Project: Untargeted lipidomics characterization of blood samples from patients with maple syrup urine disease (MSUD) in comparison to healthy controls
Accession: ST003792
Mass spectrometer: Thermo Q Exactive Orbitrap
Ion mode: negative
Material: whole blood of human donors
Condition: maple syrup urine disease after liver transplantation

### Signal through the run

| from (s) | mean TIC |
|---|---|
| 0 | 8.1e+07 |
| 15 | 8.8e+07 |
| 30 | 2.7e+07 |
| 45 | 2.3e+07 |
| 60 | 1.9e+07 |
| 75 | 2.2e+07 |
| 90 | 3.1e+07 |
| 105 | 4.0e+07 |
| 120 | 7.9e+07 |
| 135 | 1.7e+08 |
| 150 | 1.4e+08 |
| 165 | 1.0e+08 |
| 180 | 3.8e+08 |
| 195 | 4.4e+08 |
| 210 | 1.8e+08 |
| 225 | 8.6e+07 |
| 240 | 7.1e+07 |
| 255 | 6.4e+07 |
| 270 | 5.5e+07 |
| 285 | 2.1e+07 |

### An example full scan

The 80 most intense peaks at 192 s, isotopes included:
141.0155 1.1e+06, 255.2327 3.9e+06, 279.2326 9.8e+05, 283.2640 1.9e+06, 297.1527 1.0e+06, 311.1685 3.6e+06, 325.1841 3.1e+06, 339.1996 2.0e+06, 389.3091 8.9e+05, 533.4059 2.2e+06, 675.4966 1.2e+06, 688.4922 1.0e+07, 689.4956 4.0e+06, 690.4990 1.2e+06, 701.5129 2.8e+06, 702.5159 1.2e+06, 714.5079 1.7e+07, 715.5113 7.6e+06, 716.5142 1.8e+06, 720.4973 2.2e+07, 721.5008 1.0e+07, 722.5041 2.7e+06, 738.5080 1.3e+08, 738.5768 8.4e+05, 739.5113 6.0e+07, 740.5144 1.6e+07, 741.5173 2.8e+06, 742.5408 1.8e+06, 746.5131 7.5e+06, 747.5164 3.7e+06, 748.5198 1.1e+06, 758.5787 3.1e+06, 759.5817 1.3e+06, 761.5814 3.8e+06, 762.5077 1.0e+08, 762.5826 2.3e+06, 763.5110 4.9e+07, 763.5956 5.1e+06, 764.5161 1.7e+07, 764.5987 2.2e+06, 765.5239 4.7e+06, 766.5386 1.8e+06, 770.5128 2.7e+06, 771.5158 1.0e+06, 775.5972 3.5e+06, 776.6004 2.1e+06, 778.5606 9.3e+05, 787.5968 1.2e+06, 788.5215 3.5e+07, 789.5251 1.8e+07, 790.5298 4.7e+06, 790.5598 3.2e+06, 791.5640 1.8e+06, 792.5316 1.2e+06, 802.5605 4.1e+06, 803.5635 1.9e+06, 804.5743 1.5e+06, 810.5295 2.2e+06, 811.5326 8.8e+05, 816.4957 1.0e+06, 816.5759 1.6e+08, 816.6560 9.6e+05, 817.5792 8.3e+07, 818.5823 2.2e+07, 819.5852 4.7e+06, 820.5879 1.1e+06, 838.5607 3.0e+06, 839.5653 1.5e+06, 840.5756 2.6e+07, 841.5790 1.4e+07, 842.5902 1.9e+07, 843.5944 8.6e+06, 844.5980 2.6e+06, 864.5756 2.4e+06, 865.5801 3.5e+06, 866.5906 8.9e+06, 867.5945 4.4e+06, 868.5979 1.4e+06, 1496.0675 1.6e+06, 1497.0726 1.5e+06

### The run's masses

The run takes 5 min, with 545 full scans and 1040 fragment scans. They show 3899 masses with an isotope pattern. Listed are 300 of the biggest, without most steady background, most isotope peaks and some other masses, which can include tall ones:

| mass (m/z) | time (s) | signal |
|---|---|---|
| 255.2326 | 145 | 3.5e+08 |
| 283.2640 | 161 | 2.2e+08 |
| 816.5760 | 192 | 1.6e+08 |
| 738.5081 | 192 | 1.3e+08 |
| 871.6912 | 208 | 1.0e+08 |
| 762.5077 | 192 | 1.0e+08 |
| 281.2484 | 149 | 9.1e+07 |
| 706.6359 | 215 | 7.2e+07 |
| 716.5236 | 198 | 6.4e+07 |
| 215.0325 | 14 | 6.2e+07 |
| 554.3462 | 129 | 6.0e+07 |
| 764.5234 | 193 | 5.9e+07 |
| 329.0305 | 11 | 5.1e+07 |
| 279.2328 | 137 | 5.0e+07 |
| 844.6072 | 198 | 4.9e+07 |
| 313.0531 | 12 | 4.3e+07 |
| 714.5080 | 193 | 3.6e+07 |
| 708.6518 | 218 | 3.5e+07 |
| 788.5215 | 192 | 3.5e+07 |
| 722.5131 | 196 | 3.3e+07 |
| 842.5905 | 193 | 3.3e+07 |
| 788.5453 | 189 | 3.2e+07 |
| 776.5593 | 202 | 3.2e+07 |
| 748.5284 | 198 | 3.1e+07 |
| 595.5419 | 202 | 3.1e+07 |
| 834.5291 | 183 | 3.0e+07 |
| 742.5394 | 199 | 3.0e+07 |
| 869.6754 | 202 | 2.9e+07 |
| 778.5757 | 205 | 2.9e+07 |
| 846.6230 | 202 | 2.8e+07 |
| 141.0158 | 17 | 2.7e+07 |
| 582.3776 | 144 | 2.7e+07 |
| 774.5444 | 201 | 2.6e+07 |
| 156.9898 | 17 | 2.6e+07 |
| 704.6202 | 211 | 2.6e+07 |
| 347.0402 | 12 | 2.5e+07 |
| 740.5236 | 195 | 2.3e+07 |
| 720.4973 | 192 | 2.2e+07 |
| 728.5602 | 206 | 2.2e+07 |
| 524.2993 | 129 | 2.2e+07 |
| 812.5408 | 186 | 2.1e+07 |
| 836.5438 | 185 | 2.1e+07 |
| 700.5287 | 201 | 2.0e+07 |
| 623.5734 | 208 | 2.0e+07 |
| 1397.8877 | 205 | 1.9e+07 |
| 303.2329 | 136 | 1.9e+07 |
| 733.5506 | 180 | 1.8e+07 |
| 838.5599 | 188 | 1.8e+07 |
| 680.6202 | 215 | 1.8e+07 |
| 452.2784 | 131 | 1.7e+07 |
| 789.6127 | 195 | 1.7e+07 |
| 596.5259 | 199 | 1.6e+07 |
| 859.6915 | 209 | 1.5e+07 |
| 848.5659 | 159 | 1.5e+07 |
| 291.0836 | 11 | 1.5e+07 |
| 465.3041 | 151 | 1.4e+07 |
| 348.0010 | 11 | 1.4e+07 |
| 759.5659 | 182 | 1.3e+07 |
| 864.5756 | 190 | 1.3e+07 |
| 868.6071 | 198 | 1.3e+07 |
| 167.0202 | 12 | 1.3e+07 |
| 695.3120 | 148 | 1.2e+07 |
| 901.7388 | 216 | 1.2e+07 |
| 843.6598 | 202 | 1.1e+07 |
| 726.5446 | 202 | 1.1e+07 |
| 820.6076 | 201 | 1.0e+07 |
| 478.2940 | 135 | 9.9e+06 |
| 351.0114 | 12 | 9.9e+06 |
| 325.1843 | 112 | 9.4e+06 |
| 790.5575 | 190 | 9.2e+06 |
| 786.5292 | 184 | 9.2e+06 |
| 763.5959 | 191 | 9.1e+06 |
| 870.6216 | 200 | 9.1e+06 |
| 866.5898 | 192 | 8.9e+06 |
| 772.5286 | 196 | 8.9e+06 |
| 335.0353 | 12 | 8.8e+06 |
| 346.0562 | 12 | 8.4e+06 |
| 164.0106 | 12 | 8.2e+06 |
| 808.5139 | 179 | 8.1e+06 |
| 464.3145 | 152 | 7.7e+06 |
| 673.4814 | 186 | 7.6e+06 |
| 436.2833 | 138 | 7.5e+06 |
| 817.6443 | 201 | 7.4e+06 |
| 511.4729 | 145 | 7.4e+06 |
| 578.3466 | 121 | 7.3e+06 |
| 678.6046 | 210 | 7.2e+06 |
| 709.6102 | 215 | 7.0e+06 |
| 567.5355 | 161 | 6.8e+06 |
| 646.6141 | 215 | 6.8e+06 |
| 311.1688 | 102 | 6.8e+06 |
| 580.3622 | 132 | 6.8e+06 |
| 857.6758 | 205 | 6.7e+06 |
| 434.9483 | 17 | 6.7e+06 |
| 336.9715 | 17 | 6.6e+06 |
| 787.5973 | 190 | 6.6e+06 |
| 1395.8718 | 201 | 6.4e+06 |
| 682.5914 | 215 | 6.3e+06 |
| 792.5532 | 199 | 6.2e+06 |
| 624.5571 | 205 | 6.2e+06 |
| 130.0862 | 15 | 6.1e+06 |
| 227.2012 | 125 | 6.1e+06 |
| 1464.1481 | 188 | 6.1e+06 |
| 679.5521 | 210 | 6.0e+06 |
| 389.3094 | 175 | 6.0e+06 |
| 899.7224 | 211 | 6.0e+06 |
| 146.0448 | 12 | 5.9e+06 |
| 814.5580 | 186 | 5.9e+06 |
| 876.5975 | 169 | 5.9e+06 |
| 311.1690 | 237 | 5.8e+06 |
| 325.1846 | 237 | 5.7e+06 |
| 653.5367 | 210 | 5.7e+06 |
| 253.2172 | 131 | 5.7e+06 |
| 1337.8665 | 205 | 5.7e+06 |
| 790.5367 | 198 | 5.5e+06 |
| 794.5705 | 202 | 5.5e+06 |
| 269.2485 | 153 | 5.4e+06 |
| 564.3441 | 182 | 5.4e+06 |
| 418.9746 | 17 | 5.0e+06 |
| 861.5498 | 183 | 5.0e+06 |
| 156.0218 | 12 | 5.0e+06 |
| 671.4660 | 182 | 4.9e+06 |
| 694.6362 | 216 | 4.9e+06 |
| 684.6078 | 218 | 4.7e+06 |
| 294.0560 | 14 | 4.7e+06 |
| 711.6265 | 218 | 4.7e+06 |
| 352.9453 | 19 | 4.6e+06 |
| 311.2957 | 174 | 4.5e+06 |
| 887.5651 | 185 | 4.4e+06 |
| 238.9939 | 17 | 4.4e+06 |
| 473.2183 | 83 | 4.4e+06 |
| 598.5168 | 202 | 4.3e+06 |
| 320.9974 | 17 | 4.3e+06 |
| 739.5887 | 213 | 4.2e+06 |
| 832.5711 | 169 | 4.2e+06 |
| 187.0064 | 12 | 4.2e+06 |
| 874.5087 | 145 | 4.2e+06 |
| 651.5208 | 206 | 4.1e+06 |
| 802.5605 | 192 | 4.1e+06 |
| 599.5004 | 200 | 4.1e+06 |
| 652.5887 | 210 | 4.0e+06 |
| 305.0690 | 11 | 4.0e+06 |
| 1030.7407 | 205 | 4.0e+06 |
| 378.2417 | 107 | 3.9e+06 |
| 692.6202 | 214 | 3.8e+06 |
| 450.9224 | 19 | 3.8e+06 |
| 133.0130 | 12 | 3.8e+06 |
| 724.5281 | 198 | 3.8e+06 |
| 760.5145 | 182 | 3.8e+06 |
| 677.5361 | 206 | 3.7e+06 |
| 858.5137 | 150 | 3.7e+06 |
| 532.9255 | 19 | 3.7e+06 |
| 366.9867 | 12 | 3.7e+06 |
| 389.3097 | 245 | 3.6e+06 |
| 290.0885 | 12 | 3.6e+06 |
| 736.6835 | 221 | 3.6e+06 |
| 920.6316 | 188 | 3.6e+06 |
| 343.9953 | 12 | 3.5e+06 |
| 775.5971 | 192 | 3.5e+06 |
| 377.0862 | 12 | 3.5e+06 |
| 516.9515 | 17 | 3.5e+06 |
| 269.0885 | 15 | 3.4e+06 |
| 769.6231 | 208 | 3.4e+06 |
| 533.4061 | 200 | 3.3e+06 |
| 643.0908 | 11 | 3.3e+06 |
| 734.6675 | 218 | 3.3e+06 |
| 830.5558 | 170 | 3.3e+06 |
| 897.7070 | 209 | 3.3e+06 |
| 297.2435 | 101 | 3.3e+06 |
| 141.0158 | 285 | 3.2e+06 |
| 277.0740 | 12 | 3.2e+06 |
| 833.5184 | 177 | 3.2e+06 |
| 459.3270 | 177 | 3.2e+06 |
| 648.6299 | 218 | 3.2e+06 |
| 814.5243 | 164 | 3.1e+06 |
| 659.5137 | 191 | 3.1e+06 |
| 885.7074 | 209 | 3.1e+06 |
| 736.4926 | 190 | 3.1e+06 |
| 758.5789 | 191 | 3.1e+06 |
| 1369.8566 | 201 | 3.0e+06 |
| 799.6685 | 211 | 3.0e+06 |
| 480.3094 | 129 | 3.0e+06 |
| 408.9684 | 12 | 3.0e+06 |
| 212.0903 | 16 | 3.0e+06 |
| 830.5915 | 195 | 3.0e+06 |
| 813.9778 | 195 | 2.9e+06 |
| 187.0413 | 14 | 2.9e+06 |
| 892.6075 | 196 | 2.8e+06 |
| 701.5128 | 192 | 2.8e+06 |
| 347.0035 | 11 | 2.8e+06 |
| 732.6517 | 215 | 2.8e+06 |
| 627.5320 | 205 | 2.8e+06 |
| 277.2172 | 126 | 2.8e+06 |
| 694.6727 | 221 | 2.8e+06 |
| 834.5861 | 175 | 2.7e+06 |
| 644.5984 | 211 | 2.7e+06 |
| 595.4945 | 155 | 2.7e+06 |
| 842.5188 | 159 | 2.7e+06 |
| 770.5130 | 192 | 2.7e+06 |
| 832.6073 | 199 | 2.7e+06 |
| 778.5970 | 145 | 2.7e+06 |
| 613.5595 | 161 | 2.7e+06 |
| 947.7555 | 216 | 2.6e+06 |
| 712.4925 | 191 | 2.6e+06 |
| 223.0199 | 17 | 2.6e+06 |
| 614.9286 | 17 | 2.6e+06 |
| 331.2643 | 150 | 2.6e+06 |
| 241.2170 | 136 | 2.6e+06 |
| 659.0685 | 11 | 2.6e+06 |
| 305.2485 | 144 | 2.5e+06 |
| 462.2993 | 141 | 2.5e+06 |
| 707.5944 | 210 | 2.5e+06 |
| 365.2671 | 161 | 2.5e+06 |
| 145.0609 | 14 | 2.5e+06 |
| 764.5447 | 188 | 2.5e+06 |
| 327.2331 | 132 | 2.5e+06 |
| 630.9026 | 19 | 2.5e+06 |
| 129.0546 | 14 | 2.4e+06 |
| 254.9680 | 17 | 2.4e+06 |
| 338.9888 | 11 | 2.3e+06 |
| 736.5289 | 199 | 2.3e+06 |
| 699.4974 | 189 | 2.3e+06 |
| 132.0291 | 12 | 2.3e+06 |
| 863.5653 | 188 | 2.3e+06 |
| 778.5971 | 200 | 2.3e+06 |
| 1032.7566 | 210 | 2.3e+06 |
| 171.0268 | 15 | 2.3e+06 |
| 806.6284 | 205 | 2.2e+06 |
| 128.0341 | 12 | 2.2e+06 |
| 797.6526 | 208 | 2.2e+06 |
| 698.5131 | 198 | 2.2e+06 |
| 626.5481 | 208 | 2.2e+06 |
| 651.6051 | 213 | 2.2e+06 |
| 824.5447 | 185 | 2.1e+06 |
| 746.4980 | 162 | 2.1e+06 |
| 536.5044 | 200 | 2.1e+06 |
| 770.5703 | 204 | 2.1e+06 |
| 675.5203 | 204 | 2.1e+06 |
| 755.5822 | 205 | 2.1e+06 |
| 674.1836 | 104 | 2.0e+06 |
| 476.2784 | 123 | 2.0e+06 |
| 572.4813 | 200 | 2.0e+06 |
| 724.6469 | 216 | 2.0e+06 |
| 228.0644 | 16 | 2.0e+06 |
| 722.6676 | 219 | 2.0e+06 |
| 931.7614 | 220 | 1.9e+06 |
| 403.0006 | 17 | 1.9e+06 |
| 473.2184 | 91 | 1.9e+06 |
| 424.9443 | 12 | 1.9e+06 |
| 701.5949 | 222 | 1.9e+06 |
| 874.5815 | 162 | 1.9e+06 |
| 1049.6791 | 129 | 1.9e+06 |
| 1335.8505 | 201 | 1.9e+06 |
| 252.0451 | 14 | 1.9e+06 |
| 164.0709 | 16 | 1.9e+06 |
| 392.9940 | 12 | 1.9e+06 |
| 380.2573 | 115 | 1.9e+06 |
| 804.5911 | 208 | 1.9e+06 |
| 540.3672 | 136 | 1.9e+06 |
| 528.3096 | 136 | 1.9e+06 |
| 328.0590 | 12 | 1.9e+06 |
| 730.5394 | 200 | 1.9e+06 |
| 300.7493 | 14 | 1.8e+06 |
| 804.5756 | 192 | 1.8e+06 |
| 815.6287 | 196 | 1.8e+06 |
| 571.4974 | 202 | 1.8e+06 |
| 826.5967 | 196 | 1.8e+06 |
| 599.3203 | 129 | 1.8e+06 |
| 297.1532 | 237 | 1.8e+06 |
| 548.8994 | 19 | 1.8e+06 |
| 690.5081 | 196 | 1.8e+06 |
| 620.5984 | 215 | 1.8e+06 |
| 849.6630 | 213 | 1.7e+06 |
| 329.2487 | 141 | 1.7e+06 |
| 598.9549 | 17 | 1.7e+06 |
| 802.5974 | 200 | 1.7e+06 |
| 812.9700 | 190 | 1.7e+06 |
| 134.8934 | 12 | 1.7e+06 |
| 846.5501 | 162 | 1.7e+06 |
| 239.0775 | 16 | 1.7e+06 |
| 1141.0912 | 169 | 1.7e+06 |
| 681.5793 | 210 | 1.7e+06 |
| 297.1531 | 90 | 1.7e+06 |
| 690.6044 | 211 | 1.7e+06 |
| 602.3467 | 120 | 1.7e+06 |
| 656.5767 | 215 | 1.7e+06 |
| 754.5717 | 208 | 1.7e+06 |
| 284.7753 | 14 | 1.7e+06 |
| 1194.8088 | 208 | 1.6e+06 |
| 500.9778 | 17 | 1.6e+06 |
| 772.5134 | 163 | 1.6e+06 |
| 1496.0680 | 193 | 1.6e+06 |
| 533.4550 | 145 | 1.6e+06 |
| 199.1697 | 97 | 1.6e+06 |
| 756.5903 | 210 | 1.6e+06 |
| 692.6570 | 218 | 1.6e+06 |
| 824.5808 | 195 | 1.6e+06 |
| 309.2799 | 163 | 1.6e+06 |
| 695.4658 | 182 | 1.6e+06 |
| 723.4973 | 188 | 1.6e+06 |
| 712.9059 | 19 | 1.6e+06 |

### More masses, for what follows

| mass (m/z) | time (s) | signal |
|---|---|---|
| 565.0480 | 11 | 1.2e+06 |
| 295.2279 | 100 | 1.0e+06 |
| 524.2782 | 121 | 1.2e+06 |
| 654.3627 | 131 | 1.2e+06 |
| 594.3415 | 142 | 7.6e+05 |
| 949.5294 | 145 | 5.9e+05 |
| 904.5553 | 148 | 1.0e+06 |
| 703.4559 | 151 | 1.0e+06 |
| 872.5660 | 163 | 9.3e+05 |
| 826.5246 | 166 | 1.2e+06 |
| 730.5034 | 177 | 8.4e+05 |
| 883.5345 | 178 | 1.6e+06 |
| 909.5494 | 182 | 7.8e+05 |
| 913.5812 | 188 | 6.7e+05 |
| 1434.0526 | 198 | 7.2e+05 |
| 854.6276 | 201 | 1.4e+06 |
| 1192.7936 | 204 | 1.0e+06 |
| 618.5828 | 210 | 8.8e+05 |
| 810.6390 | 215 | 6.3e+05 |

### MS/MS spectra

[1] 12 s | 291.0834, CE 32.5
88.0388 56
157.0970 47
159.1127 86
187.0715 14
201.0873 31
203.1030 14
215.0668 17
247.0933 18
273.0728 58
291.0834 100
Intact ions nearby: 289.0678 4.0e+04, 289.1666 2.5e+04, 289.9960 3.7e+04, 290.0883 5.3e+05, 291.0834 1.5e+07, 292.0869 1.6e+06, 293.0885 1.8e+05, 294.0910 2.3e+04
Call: EDTA, C10H16N2O8, [M-H]-, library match (level 2). SMILES O=C(O)CN(CCN(CC(=O)O)CC(=O)O)CC(=O)O.
Peaks:
157.0970: C7H13N2O2-
159.1127: C7H15N2O2-
187.0715: C7H11N2O4-
201.0873: C8H13N2O4- (C2H2O4 lost)
203.1030: C8H15N2O4- (C2O4 lost)
215.0668: C8H11N2O5- (C2H4O3 lost)
247.0933: C9H15N2O6- (CO2 lost)
273.0728: C10H13N2O7- (H2O lost)
291.0834: C10H15N2O8- (precursor)

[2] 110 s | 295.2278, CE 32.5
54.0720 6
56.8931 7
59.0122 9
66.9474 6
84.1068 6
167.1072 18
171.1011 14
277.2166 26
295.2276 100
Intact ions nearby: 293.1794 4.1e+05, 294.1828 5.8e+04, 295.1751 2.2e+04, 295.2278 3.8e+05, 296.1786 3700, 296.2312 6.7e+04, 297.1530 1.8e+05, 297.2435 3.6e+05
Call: A weak lead: FA 18:2;O, C18H32O3, [M-H]-.

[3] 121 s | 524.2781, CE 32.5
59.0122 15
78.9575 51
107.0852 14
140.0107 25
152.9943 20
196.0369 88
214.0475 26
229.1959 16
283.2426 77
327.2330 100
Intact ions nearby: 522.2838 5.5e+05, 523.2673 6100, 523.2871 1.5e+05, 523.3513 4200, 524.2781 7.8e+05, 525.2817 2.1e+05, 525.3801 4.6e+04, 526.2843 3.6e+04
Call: Lipid: LPE 22:6 (C27H44NO7P, [M-H]-).
Peaks:
140.0107: C2H7NO4P-
196.0369: C5H11NO5P-
214.0475: C5H13NO6P-
229.1959: C17H25-
283.2426: C21H31-
327.2330: C22H31O2-

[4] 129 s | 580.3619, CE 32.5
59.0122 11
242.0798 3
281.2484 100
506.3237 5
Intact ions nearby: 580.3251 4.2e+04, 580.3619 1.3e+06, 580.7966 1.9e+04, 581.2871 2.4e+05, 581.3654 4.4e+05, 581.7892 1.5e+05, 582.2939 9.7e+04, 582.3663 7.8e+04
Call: A weak lead: LPC 18:1, C26H52NO7P, [M+CH3COO]-.
Peaks:
281.2484: C18H33O2-
506.3237: C25H49NO7P- (C3H6O2 lost)

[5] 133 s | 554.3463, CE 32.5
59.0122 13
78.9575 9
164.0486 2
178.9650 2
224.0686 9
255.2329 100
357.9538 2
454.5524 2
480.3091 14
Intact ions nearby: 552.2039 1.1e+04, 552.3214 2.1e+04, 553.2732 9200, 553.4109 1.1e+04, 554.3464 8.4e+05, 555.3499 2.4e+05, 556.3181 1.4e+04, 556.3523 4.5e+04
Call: Probably LPC 16:0, C24H50NO7P, as [M+CH3COO]-.
Peaks:
224.0686: C7H15NO5P-
255.2329: C16H31O2-
480.3091: C23H47NO7P- (C3H6O2 lost)

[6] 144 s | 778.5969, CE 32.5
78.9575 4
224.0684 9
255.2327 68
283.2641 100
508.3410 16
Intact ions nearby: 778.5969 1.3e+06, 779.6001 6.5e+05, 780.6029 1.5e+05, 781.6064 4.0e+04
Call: A weak lead: PC O-33:0, C41H84NO7P, [M+HCOO]-.
Peaks:
224.0684: C7H15NO5P-
255.2327: C16H31O2-
283.2641: C18H35O2-
508.3410: C25H51NO7P-

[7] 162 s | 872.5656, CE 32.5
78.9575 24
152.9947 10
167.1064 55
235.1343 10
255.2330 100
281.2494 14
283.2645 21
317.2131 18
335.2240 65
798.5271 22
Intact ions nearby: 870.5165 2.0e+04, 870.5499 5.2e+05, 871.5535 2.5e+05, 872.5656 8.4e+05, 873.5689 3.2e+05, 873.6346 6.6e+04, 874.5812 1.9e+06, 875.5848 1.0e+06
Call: Probably PC 36:4;O2, C44H80NO10P, as [M+CH3COO]-.

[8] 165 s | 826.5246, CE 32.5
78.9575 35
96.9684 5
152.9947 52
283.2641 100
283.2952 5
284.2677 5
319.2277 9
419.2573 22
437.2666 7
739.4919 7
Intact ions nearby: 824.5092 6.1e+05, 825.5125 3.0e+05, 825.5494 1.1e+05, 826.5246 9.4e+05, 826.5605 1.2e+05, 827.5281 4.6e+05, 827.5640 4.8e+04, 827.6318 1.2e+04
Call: C44H78NO11P, seen as [M-H]-: PS 38:4;O.
Peaks:
152.9947: C3H6O5P-
283.2641: C18H35O2-
319.2277: C20H31O3-
437.2666: C21H42O7P-
739.4919: C41H72O9P- (C3H5NO2 lost)

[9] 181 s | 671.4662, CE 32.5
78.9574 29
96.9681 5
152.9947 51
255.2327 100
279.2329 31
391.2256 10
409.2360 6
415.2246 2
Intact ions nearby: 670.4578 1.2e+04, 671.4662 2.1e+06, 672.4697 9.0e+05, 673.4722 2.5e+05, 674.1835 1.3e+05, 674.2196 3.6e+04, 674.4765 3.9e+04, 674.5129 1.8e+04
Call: The fragments point to phosphatidic acid: PA 16:0_18:2, C37H69O8P, [M-H]-.
Peaks:
152.9947: C3H6O5P-
255.2327: C16H31O2-
279.2329: C18H31O2-
391.2256: C19H36O6P-
409.2360: C19H38O7P-

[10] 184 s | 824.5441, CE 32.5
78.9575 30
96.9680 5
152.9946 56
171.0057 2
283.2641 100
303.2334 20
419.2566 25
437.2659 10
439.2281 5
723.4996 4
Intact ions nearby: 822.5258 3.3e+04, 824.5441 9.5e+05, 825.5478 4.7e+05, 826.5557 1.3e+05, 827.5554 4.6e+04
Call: [M-H]- of PS 39:4, C45H80NO10P.
Peaks:
283.2641: C18H35O2-
303.2334: C20H31O2-
419.2566: C21H40O6P-
437.2659: C21H42O7P-
439.2281: C30H31O3-

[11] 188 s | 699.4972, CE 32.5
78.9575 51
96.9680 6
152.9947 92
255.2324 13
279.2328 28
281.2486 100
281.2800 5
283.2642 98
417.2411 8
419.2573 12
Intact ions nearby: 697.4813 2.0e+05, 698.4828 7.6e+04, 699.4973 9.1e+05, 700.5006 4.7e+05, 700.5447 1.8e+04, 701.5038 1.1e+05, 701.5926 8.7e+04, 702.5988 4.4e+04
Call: Lipid: PA 18:1_18:1 (C39H73O8P, [M-H]-).
Peaks:
152.9947: C3H6O5P-
255.2324: C16H31O2-
279.2328: C18H31O2-
281.2486: C18H33O2-
283.2642: C18H35O2-
417.2411: C21H38O6P-
419.2573: C21H40O6P-

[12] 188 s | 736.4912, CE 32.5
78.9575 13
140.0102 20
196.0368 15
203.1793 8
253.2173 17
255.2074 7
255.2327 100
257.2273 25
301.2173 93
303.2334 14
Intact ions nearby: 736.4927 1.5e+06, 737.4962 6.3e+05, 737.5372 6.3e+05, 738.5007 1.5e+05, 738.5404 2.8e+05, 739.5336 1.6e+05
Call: phosphatidylethanolamine; PE 16:0_20:5; C41H72NO8P; [M-H]-.
Peaks:
196.0368: C5H11NO5P-
203.1793: C15H23-
253.2173: C16H29O2-
255.2327: C16H31O2-
257.2273: C19H29-
301.2173: C20H29O2-
303.2334: C20H31O2-

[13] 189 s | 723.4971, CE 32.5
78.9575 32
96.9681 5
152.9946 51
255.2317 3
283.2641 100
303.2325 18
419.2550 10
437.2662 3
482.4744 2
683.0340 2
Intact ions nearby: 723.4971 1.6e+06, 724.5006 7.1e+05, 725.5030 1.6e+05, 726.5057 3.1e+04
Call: [M-H]- of PA 18:0_20:4, C41H73O8P (rule-based lipid annotation).
Peaks:
283.2641: C18H35O2-
303.2325: C20H31O2-
419.2550: C21H40O6P-

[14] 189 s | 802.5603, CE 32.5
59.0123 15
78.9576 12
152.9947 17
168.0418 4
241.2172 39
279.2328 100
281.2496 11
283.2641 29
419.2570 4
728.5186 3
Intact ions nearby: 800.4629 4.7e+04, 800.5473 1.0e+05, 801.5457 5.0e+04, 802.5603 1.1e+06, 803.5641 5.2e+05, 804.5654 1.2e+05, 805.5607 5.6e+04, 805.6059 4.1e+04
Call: Fragments are those of a phosphatidylcholine. Mass fits PC 15:0_18:2, C41H78NO8P, as [M+CH3COO]-. Double-bond positions are not determined.
Peaks:
152.9947: C3H6O5P-
241.2172: C15H29O2-
279.2328: C18H31O2-
283.2641: C18H35O2-

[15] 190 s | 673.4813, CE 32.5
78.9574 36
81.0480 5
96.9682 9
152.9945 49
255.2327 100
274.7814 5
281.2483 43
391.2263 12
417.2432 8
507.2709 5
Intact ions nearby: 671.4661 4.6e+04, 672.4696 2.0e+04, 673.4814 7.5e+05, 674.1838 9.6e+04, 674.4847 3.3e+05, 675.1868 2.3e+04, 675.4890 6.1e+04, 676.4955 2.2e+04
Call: Lipid: PA 16:0_18:1 (C37H71O8P, [M-H]-).
Peaks:
255.2327: C16H31O2-
281.2483: C18H33O2-

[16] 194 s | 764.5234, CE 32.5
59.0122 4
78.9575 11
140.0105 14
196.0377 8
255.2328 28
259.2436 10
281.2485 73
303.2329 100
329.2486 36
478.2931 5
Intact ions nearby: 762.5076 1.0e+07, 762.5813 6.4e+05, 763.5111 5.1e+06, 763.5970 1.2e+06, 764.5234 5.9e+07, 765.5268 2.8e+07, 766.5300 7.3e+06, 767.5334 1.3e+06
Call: Elutes with scan 14, and together they fit one molecule, C41H78NO8P, as [M+CH3COO]- there and [M+Na-2H]- here. Going by this scan only: Level 3: PE 38:5 | C43H76NO8P | [M-H]-.
Peaks:
140.0105: C6H4O4-•
196.0377: C5H11NO5P-
255.2328: C16H31O2-
259.2436: C19H31-
281.2485: C18H33O2-
303.2329: C20H31O2-
329.2486: C22H33O2-
478.2931: C23H45NO7P-

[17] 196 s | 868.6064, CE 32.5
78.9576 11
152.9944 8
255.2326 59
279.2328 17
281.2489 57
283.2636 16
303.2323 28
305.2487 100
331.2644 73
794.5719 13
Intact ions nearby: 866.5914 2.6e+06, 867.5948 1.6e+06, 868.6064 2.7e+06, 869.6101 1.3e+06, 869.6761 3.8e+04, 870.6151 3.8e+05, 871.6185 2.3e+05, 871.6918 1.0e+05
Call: phosphatidylcholine; PC 38:4; C46H84NO8P; [M+CH3COO]-.
Peaks:
255.2326: C16H31O2-
279.2328: C18H31O2-
281.2489: C18H33O2-
283.2636: C18H35O2-
303.2323: C20H31O2-
305.2487: C20H33O2-
331.2644: C22H35O2-

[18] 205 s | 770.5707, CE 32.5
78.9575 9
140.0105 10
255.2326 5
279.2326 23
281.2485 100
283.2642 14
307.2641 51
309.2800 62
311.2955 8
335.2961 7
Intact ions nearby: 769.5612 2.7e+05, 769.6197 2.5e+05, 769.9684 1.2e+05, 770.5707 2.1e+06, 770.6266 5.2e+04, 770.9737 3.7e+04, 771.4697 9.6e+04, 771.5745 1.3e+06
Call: Fragments are those of a phosphatidylethanolamine. Mass fits PE 18:1_20:1, C43H82NO8P, as [M-H]-.
Peaks:
140.0105: C6H4O4-•
255.2326: C16H31O2-
279.2326: C18H31O2-
281.2485: C18H33O2-
283.2642: C18H35O2-
307.2641: C20H35O2-
309.2800: C20H37O2-
311.2955: C20H39O2-

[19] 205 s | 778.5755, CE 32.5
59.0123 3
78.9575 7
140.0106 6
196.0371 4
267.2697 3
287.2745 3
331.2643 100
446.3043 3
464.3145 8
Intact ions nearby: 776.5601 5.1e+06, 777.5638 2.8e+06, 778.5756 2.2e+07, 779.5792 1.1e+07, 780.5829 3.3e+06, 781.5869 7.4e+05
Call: A weak lead: PE O-40:5, C45H82NO7P, [M-H]-.
Peaks:
196.0371: C5H11NO5P-
331.2643: C22H35O2-
464.3145: C23H47NO6P-

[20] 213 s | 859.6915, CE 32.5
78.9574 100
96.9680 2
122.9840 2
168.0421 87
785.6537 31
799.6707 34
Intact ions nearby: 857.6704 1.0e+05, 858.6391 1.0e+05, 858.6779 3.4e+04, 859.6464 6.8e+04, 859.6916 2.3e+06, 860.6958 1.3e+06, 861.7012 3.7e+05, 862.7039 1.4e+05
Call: Lipid: SM 42:1;O2 (C47H95N2O6P, [M+HCOO]-).
Peaks:
168.0421: C4H11NO4P-
785.6537: C45H90N2O6P- (C3H6O2 lost)
799.6707: C46H92N2O6P- (C2H4O2 lost)

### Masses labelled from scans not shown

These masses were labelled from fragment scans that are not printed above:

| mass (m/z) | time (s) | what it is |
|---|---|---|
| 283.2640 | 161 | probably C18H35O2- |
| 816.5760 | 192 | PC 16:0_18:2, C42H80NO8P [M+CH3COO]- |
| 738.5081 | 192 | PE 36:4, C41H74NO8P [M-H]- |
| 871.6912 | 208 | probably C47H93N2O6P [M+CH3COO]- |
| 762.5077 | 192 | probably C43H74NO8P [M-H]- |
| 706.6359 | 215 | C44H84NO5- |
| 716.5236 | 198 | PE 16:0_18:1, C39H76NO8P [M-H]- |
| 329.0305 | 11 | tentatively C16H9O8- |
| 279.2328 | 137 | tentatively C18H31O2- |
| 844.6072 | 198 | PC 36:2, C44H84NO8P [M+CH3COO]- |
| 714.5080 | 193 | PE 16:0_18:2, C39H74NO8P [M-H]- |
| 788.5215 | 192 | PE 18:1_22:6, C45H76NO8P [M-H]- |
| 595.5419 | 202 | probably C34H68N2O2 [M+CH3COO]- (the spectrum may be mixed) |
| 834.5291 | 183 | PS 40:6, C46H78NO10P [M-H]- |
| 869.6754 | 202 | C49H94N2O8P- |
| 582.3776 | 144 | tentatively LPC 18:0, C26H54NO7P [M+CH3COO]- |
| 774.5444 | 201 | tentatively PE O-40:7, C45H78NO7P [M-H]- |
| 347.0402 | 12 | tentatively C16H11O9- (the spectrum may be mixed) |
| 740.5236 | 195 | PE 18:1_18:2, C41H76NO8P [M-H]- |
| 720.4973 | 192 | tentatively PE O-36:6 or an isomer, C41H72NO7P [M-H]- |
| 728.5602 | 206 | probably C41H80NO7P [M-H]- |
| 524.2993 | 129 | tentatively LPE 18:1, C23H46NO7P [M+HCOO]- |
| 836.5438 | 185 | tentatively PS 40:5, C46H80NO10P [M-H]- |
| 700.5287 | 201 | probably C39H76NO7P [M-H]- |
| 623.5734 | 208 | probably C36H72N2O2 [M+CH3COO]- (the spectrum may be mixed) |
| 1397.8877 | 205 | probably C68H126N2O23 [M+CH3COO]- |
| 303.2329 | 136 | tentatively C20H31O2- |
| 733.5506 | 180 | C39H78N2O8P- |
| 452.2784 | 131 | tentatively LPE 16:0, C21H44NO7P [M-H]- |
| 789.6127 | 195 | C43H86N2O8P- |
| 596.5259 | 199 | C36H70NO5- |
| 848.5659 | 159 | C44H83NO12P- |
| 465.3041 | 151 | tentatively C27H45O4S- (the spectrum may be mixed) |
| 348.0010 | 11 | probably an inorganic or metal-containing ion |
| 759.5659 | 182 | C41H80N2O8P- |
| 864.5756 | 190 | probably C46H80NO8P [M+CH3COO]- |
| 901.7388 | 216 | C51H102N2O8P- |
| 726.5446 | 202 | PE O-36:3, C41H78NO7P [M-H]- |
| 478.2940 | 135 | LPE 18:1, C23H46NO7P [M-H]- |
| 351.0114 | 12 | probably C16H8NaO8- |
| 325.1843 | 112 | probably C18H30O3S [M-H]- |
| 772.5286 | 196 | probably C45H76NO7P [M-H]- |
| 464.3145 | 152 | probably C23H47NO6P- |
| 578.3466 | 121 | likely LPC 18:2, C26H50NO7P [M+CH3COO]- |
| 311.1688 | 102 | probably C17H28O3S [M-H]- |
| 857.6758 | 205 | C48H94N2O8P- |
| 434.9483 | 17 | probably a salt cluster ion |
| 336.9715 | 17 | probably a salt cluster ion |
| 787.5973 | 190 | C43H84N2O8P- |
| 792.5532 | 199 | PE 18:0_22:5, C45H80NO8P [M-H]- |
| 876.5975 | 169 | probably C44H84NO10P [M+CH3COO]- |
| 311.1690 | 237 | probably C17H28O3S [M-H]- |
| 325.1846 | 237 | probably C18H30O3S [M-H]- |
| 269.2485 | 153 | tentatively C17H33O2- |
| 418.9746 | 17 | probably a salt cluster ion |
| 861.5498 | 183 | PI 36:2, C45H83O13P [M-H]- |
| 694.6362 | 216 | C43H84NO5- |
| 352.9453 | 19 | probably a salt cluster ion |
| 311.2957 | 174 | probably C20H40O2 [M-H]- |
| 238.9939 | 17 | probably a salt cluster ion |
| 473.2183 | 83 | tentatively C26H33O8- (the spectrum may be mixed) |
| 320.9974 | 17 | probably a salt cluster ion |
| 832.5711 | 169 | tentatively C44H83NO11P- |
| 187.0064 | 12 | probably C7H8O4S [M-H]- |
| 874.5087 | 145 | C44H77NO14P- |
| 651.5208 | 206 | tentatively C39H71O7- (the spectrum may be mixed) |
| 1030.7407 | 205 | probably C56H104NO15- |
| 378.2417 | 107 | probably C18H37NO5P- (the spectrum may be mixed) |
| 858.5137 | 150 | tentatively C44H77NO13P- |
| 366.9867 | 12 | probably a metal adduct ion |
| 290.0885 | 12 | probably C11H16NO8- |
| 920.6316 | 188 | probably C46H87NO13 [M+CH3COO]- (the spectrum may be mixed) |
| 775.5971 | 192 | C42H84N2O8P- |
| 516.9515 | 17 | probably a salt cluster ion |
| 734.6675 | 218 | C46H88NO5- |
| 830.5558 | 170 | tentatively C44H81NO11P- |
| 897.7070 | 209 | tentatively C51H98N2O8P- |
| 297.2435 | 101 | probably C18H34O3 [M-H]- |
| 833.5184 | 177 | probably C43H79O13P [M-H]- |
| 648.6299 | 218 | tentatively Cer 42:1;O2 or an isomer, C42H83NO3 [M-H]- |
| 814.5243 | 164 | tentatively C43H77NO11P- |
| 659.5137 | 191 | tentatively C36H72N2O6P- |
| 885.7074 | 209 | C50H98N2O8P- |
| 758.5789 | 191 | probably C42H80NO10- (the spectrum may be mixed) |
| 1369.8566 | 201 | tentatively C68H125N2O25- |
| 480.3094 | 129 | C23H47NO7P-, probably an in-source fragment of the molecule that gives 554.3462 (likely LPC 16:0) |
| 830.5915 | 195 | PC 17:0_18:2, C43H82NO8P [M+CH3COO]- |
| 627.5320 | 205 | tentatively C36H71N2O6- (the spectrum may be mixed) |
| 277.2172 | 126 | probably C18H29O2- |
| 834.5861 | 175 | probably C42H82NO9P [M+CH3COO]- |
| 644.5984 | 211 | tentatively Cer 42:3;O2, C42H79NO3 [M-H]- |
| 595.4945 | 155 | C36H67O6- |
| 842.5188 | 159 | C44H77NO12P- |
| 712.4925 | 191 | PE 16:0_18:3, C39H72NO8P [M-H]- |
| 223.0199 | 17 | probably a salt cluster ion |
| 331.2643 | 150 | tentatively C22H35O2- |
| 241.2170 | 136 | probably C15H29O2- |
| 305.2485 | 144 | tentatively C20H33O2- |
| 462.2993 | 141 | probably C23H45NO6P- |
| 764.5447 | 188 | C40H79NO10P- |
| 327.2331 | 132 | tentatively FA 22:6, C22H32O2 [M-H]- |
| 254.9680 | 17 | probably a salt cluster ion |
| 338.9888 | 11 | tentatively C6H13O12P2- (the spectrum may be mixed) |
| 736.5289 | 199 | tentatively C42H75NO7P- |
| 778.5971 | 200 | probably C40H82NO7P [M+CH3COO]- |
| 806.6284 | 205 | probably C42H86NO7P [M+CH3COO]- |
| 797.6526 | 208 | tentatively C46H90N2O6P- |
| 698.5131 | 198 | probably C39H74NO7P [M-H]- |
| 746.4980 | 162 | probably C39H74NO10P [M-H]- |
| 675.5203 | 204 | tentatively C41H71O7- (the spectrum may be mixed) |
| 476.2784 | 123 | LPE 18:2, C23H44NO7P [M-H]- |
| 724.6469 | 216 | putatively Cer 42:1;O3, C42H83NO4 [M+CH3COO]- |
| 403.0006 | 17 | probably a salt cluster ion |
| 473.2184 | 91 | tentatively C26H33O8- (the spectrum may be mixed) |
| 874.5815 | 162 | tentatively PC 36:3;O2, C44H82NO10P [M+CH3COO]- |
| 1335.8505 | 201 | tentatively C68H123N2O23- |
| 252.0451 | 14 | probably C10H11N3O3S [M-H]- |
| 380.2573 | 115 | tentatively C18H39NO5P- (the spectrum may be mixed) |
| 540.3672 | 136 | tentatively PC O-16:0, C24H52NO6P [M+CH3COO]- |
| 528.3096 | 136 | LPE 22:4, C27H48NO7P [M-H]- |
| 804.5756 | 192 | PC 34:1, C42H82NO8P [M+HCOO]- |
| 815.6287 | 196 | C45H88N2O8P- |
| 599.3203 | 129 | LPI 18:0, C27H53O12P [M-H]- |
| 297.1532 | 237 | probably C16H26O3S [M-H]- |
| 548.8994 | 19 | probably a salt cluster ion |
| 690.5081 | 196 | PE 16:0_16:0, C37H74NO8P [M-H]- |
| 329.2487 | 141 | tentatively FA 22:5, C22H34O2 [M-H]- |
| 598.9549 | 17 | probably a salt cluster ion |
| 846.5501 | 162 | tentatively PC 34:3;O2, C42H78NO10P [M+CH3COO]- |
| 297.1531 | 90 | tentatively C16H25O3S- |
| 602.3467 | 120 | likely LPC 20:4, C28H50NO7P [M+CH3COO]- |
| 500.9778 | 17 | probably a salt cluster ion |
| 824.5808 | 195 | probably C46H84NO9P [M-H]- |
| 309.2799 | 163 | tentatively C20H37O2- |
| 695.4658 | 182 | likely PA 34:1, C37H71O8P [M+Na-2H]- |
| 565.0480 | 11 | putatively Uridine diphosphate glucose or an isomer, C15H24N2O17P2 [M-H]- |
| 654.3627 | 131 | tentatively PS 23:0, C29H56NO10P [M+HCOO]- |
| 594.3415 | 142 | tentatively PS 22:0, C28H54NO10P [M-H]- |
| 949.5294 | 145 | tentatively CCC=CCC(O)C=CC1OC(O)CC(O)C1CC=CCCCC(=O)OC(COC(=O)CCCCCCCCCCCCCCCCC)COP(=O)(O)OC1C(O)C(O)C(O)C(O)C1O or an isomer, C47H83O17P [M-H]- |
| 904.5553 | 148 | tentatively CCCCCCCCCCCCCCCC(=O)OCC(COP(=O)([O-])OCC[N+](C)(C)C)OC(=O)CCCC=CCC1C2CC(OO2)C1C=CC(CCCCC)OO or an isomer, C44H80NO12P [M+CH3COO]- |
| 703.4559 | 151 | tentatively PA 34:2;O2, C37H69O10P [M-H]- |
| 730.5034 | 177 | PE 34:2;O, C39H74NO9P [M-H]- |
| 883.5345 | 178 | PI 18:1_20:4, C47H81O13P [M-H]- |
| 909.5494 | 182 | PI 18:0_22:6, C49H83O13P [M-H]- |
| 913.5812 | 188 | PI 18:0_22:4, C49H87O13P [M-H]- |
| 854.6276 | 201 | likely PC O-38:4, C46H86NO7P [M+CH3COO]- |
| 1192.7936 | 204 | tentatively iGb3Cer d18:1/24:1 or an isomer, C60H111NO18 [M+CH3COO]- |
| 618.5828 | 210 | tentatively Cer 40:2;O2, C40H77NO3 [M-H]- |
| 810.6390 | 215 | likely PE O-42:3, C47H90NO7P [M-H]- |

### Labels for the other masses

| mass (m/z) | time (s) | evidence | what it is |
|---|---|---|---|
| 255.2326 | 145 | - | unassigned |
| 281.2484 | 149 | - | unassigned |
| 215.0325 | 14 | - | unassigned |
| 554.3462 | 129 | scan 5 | likely LPC 16:0, C24H50NO7P [M+CH3COO]- |
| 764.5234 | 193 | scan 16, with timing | PE 38:5, C43H76NO8P [M-H]-, though it may just be [M+Na-2H]- of the molecule that gives 802.5605 (PC 15:0_18:2) |
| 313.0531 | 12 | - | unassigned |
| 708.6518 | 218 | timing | probably [M+CH3COO]- of the molecule that gives 648.6299 (tentatively Cer 42:1;O2 or an isomer) |
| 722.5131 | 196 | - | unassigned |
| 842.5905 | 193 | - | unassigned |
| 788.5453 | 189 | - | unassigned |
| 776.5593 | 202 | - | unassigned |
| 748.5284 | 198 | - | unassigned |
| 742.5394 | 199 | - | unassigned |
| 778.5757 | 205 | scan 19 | tentatively PE O-40:5, C45H82NO7P [M-H]- |
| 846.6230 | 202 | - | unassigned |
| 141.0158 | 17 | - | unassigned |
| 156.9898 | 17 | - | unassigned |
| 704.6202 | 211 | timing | probably [M+CH3COO]- of the molecule that gives 644.5984 (tentatively Cer 42:3;O2) |
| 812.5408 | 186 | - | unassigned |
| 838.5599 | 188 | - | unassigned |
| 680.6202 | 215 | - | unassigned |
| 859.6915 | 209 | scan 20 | SM 42:1;O2, C47H95N2O6P [M+HCOO]- |
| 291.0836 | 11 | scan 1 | putatively EDTA, C10H16N2O8 [M-H]-, usually a lab contaminant |
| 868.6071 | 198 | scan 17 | PC 38:4, C46H84NO8P [M+CH3COO]- |
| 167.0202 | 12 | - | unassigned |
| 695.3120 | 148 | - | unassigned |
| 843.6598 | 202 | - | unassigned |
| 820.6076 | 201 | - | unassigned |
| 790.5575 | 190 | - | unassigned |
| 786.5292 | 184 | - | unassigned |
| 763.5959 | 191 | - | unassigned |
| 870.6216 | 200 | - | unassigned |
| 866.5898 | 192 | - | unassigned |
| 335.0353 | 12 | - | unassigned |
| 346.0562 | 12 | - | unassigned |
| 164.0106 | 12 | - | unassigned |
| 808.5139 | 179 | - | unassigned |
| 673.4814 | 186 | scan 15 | PA 16:0_18:1, C37H71O8P [M-H]- |
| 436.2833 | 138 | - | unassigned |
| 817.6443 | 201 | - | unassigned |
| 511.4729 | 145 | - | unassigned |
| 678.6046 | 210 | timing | probably [M+CH3COO]- of the molecule that gives 618.5828 (tentatively Cer 40:2;O2) |
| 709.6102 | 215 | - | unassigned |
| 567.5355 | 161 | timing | probably [2M-H]- of the molecule that gives 283.2640 (C18H36O2) |
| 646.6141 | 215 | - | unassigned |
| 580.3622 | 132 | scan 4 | tentatively LPC 18:1, C26H52NO7P [M+CH3COO]- |
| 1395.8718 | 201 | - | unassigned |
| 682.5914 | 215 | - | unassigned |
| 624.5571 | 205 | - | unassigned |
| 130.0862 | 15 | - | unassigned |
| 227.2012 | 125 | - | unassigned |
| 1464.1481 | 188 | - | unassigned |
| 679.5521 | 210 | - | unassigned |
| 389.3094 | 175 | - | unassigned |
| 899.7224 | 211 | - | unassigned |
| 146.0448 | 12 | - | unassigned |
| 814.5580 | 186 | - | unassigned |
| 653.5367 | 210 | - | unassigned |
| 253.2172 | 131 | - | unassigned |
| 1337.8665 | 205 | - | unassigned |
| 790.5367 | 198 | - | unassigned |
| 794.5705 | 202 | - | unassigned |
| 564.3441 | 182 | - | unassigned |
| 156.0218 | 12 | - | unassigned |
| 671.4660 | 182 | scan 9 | PA 16:0_18:2, C37H69O8P [M-H]- |
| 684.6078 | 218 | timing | probably [M+Cl]- of the molecule that gives 648.6299 (tentatively Cer 42:1;O2 or an isomer) |
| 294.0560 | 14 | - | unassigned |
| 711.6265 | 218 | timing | probably [M+NO3]- of the molecule that gives 648.6299 (tentatively Cer 42:1;O2 or an isomer) |
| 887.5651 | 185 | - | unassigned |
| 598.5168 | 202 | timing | probably [M+NO3]- of the molecule that gives 595.5419 (C34H68N2O2) |
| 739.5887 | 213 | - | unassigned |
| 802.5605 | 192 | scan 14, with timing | PC 15:0_18:2, C41H78NO8P [M+CH3COO]-, though it may just be [M+HCOO]- of the molecule that gives 816.5760 (PC 16:0_18:2) |
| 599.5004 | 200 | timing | probably [M+NO3]- of the molecule that gives 596.5259 (C34H67NO3) |
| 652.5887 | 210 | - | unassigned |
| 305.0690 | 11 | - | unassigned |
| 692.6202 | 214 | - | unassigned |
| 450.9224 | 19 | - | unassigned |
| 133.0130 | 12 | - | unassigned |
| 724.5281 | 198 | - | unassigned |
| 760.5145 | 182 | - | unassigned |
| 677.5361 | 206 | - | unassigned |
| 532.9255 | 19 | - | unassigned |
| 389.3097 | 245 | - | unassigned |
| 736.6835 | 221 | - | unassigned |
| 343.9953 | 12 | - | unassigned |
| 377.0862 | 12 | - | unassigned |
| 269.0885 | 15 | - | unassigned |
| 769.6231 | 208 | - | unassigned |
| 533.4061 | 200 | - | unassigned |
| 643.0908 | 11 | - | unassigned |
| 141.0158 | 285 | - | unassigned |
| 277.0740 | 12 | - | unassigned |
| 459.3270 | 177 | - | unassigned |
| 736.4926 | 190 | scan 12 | PE 16:0_20:5, C41H72NO8P [M-H]- |
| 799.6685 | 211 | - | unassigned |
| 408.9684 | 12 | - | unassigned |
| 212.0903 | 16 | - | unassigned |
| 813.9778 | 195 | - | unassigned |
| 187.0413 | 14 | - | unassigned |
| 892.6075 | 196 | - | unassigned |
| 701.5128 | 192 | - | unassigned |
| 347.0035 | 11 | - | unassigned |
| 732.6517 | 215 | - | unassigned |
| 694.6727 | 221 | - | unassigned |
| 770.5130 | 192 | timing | probably [M-H-H2O]- of the molecule that gives 788.5215 (PE 18:1_22:6) |
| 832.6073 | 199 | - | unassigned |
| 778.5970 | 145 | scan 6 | tentatively PC O-33:0, C41H84NO7P [M+HCOO]- |
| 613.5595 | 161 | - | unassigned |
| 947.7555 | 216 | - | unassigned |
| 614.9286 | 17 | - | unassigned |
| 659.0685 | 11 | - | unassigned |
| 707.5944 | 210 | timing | probably [M+NO3]- of the molecule that gives 644.5984 (tentatively Cer 42:3;O2) |
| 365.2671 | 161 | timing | probably [M-H+CH3COONa]- of the molecule that gives 283.2640 (C18H36O2) |
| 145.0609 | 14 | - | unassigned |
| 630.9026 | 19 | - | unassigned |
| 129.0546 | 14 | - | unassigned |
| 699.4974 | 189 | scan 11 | PA 18:1_18:1, C39H73O8P [M-H]- |
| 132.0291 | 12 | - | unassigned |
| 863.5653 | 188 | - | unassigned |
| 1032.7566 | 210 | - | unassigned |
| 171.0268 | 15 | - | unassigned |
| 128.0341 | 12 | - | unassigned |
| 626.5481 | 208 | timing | probably [M+NO3]- of the molecule that gives 623.5734 (C36H72N2O2) |
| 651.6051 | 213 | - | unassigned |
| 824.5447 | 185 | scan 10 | PS 39:4, C45H80NO10P [M-H]- |
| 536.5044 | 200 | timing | probably [M-H]- of the molecule that gives 596.5259 (C34H67NO3) |
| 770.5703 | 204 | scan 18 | PE 18:1_20:1, C43H82NO8P [M-H]- |
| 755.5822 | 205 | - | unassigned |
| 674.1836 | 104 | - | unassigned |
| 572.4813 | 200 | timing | probably [M+Cl]- of the molecule that gives 596.5259 (C34H67NO3) |
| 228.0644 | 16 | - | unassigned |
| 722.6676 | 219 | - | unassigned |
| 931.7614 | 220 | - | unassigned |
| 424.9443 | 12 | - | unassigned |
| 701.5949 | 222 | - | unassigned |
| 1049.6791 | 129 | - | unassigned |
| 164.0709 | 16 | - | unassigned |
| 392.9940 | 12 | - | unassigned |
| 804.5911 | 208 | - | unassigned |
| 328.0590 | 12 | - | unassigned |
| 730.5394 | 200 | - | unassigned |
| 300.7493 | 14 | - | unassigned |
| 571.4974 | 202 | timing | probably [M+Cl]- of the molecule that gives 595.5419 (C34H68N2O2) |
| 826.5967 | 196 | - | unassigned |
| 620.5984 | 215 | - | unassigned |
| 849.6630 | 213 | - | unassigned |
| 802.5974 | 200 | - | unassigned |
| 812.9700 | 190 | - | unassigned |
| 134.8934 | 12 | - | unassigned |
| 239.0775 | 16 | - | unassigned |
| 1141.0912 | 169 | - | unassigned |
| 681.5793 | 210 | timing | probably [M+NO3]- of the molecule that gives 618.5828 (tentatively Cer 40:2;O2) |
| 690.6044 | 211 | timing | probably [M+HCOO]- of the molecule that gives 644.5984 (tentatively Cer 42:3;O2) |
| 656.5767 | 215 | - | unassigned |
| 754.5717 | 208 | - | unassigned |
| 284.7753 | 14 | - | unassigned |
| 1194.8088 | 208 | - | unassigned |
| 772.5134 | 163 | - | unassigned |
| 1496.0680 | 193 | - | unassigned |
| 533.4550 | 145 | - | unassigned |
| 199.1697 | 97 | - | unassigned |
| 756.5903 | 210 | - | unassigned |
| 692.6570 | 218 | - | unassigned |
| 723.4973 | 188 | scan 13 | PA 18:0_20:4, C41H73O8P [M-H]- |
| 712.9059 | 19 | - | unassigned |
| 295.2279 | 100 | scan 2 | tentatively FA 18:2;O, C18H32O3 [M-H]- |
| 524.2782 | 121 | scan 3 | LPE 22:6, C27H44NO7P [M-H]- |
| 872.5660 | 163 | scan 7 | likely PC 36:4;O2, C44H80NO10P [M+CH3COO]- |
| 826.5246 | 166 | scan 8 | putatively PS 38:4;O, C44H78NO11P [M-H]- |
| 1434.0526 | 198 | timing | probably [2M-H]- of the molecule that gives 716.5236 (PE 16:0_18:1) |

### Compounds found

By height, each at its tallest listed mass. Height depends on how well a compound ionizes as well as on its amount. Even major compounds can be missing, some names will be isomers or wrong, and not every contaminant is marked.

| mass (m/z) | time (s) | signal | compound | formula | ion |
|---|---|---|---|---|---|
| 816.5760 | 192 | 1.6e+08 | PC 16:0_18:2 | C42H80NO8P | [M+CH3COO]- |
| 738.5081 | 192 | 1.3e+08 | PE 36:4 | C41H74NO8P | [M-H]- |
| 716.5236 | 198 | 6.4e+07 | PE 16:0_18:1 | C39H76NO8P | [M-H]- |
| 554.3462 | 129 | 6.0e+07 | likely LPC 16:0 | C24H50NO7P | [M+CH3COO]- |
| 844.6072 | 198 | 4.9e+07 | PC 36:2 | C44H84NO8P | [M+CH3COO]- |
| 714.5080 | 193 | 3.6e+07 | PE 16:0_18:2 | C39H74NO8P | [M-H]- |
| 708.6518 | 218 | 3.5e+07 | tentatively Cer 42:1;O2 or an isomer | C42H83NO3 | probably [M+CH3COO]- |
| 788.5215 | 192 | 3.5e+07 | PE 18:1_22:6 | C45H76NO8P | [M-H]- |
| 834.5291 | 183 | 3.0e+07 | PS 40:6 | C46H78NO10P | [M-H]- |
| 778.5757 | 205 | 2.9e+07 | tentatively PE O-40:5 | C45H82NO7P | [M-H]- |
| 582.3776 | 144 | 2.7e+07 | tentatively LPC 18:0 | C26H54NO7P | [M+CH3COO]- |
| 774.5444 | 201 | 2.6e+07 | tentatively PE O-40:7 | C45H78NO7P | [M-H]- |
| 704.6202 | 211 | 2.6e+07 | tentatively Cer 42:3;O2 | C42H79NO3 | probably [M+CH3COO]- |
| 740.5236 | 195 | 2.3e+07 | PE 18:1_18:2 | C41H76NO8P | [M-H]- |
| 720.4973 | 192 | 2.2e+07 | tentatively PE O-36:6 or an isomer | C41H72NO7P | [M-H]- |
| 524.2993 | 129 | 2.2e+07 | tentatively LPE 18:1 | C23H46NO7P | [M+HCOO]- |
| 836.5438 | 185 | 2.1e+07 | tentatively PS 40:5 | C46H80NO10P | [M-H]- |
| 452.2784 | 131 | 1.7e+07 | tentatively LPE 16:0 | C21H44NO7P | [M-H]- |
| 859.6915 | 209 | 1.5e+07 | SM 42:1;O2 | C47H95N2O6P | [M+HCOO]- |
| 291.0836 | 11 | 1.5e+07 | putatively EDTA, usually a lab contaminant | C10H16N2O8 | [M-H]- |
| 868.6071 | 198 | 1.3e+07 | PC 38:4 | C46H84NO8P | [M+CH3COO]- |
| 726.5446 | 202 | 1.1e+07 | PE O-36:3 | C41H78NO7P | [M-H]- |
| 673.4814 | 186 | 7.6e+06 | PA 16:0_18:1 | C37H71O8P | [M-H]- |
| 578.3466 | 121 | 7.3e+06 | likely LPC 18:2 | C26H50NO7P | [M+CH3COO]- |
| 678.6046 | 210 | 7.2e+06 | tentatively Cer 40:2;O2 | C40H77NO3 | probably [M+CH3COO]- |
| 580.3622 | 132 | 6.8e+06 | tentatively LPC 18:1 | C26H52NO7P | [M+CH3COO]- |
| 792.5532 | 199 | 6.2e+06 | PE 18:0_22:5 | C45H80NO8P | [M-H]- |
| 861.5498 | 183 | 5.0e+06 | PI 36:2 | C45H83O13P | [M-H]- |
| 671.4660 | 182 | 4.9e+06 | PA 16:0_18:2 | C37H69O8P | [M-H]- |
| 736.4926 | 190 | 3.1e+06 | PE 16:0_20:5 | C41H72NO8P | [M-H]- |
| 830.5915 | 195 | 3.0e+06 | PC 17:0_18:2 | C43H82NO8P | [M+CH3COO]- |
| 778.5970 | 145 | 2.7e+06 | tentatively PC O-33:0 | C41H84NO7P | [M+HCOO]- |
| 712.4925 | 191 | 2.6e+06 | PE 16:0_18:3 | C39H72NO8P | [M-H]- |
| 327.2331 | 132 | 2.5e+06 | tentatively FA 22:6 | C22H32O2 | [M-H]- |
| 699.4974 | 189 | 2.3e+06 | PA 18:1_18:1 | C39H73O8P | [M-H]- |
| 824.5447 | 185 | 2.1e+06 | PS 39:4 | C45H80NO10P | [M-H]- |
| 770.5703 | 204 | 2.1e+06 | PE 18:1_20:1 | C43H82NO8P | [M-H]- |
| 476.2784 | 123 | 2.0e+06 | LPE 18:2 | C23H44NO7P | [M-H]- |
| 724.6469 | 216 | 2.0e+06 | putatively Cer 42:1;O3 | C42H83NO4 | [M+CH3COO]- |
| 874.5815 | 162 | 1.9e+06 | tentatively PC 36:3;O2 | C44H82NO10P | [M+CH3COO]- |
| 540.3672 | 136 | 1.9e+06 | tentatively PC O-16:0 | C24H52NO6P | [M+CH3COO]- |
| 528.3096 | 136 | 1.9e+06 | LPE 22:4 | C27H48NO7P | [M-H]- |
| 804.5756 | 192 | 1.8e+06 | PC 34:1 | C42H82NO8P | [M+HCOO]- |
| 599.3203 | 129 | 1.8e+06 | LPI 18:0 | C27H53O12P | [M-H]- |
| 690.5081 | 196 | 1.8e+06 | PE 16:0_16:0 | C37H74NO8P | [M-H]- |
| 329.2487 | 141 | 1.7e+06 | tentatively FA 22:5 | C22H34O2 | [M-H]- |
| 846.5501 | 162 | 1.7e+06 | tentatively PC 34:3;O2 | C42H78NO10P | [M+CH3COO]- |
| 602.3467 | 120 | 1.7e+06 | likely LPC 20:4 | C28H50NO7P | [M+CH3COO]- |
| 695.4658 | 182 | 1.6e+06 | likely PA 34:1 | C37H71O8P | [M+Na-2H]- |
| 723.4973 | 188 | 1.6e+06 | PA 18:0_20:4 | C41H73O8P | [M-H]- |
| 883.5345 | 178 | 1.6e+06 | PI 18:1_20:4 | C47H81O13P | [M-H]- |
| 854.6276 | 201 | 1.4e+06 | likely PC O-38:4 | C46H86NO7P | [M+CH3COO]- |
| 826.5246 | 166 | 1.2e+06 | putatively PS 38:4;O | C44H78NO11P | [M-H]- |
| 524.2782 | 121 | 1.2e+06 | LPE 22:6 | C27H44NO7P | [M-H]- |
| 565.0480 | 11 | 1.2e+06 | putatively Uridine diphosphate glucose or an isomer | C15H24N2O17P2 | [M-H]- |
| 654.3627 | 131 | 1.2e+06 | tentatively PS 23:0 | C29H56NO10P | [M+HCOO]- |
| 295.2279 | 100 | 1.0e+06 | tentatively FA 18:2;O | C18H32O3 | [M-H]- |
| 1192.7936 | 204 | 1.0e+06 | tentatively iGb3Cer d18:1/24:1 or an isomer | C60H111NO18 | [M+CH3COO]- |
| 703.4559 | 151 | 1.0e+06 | tentatively PA 34:2;O2 | C37H69O10P | [M-H]- |
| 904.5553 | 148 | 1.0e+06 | tentatively CCCCCCCCCCCCCCCC(=O)OCC(COP(=O)([O-])OCC[N+](C)(C)C)OC(=O)CCCC=CCC1C2CC(OO2)C1C=CC(CCCCC)OO or an isomer | C44H80NO12P | [M+CH3COO]- |
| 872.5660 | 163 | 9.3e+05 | likely PC 36:4;O2 | C44H80NO10P | [M+CH3COO]- |
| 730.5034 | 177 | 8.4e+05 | PE 34:2;O | C39H74NO9P | [M-H]- |
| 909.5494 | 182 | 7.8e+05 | PI 18:0_22:6 | C49H83O13P | [M-H]- |
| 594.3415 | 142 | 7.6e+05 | tentatively PS 22:0 | C28H54NO10P | [M-H]- |
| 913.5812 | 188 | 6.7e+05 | PI 18:0_22:4 | C49H87O13P | [M-H]- |
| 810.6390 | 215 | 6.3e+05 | likely PE O-42:3 | C47H90NO7P | [M-H]- |
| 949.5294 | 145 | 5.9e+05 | tentatively CCC=CCC(O)C=CC1OC(O)CC(O)C1CC=CCCCC(=O)OC(COC(=O)CCCCCCCCCCCCCCCCC)COP(=O)(O)OC1C(O)C(O)C(O)C(O)C1O or an isomer | C47H83O17P | [M-H]- |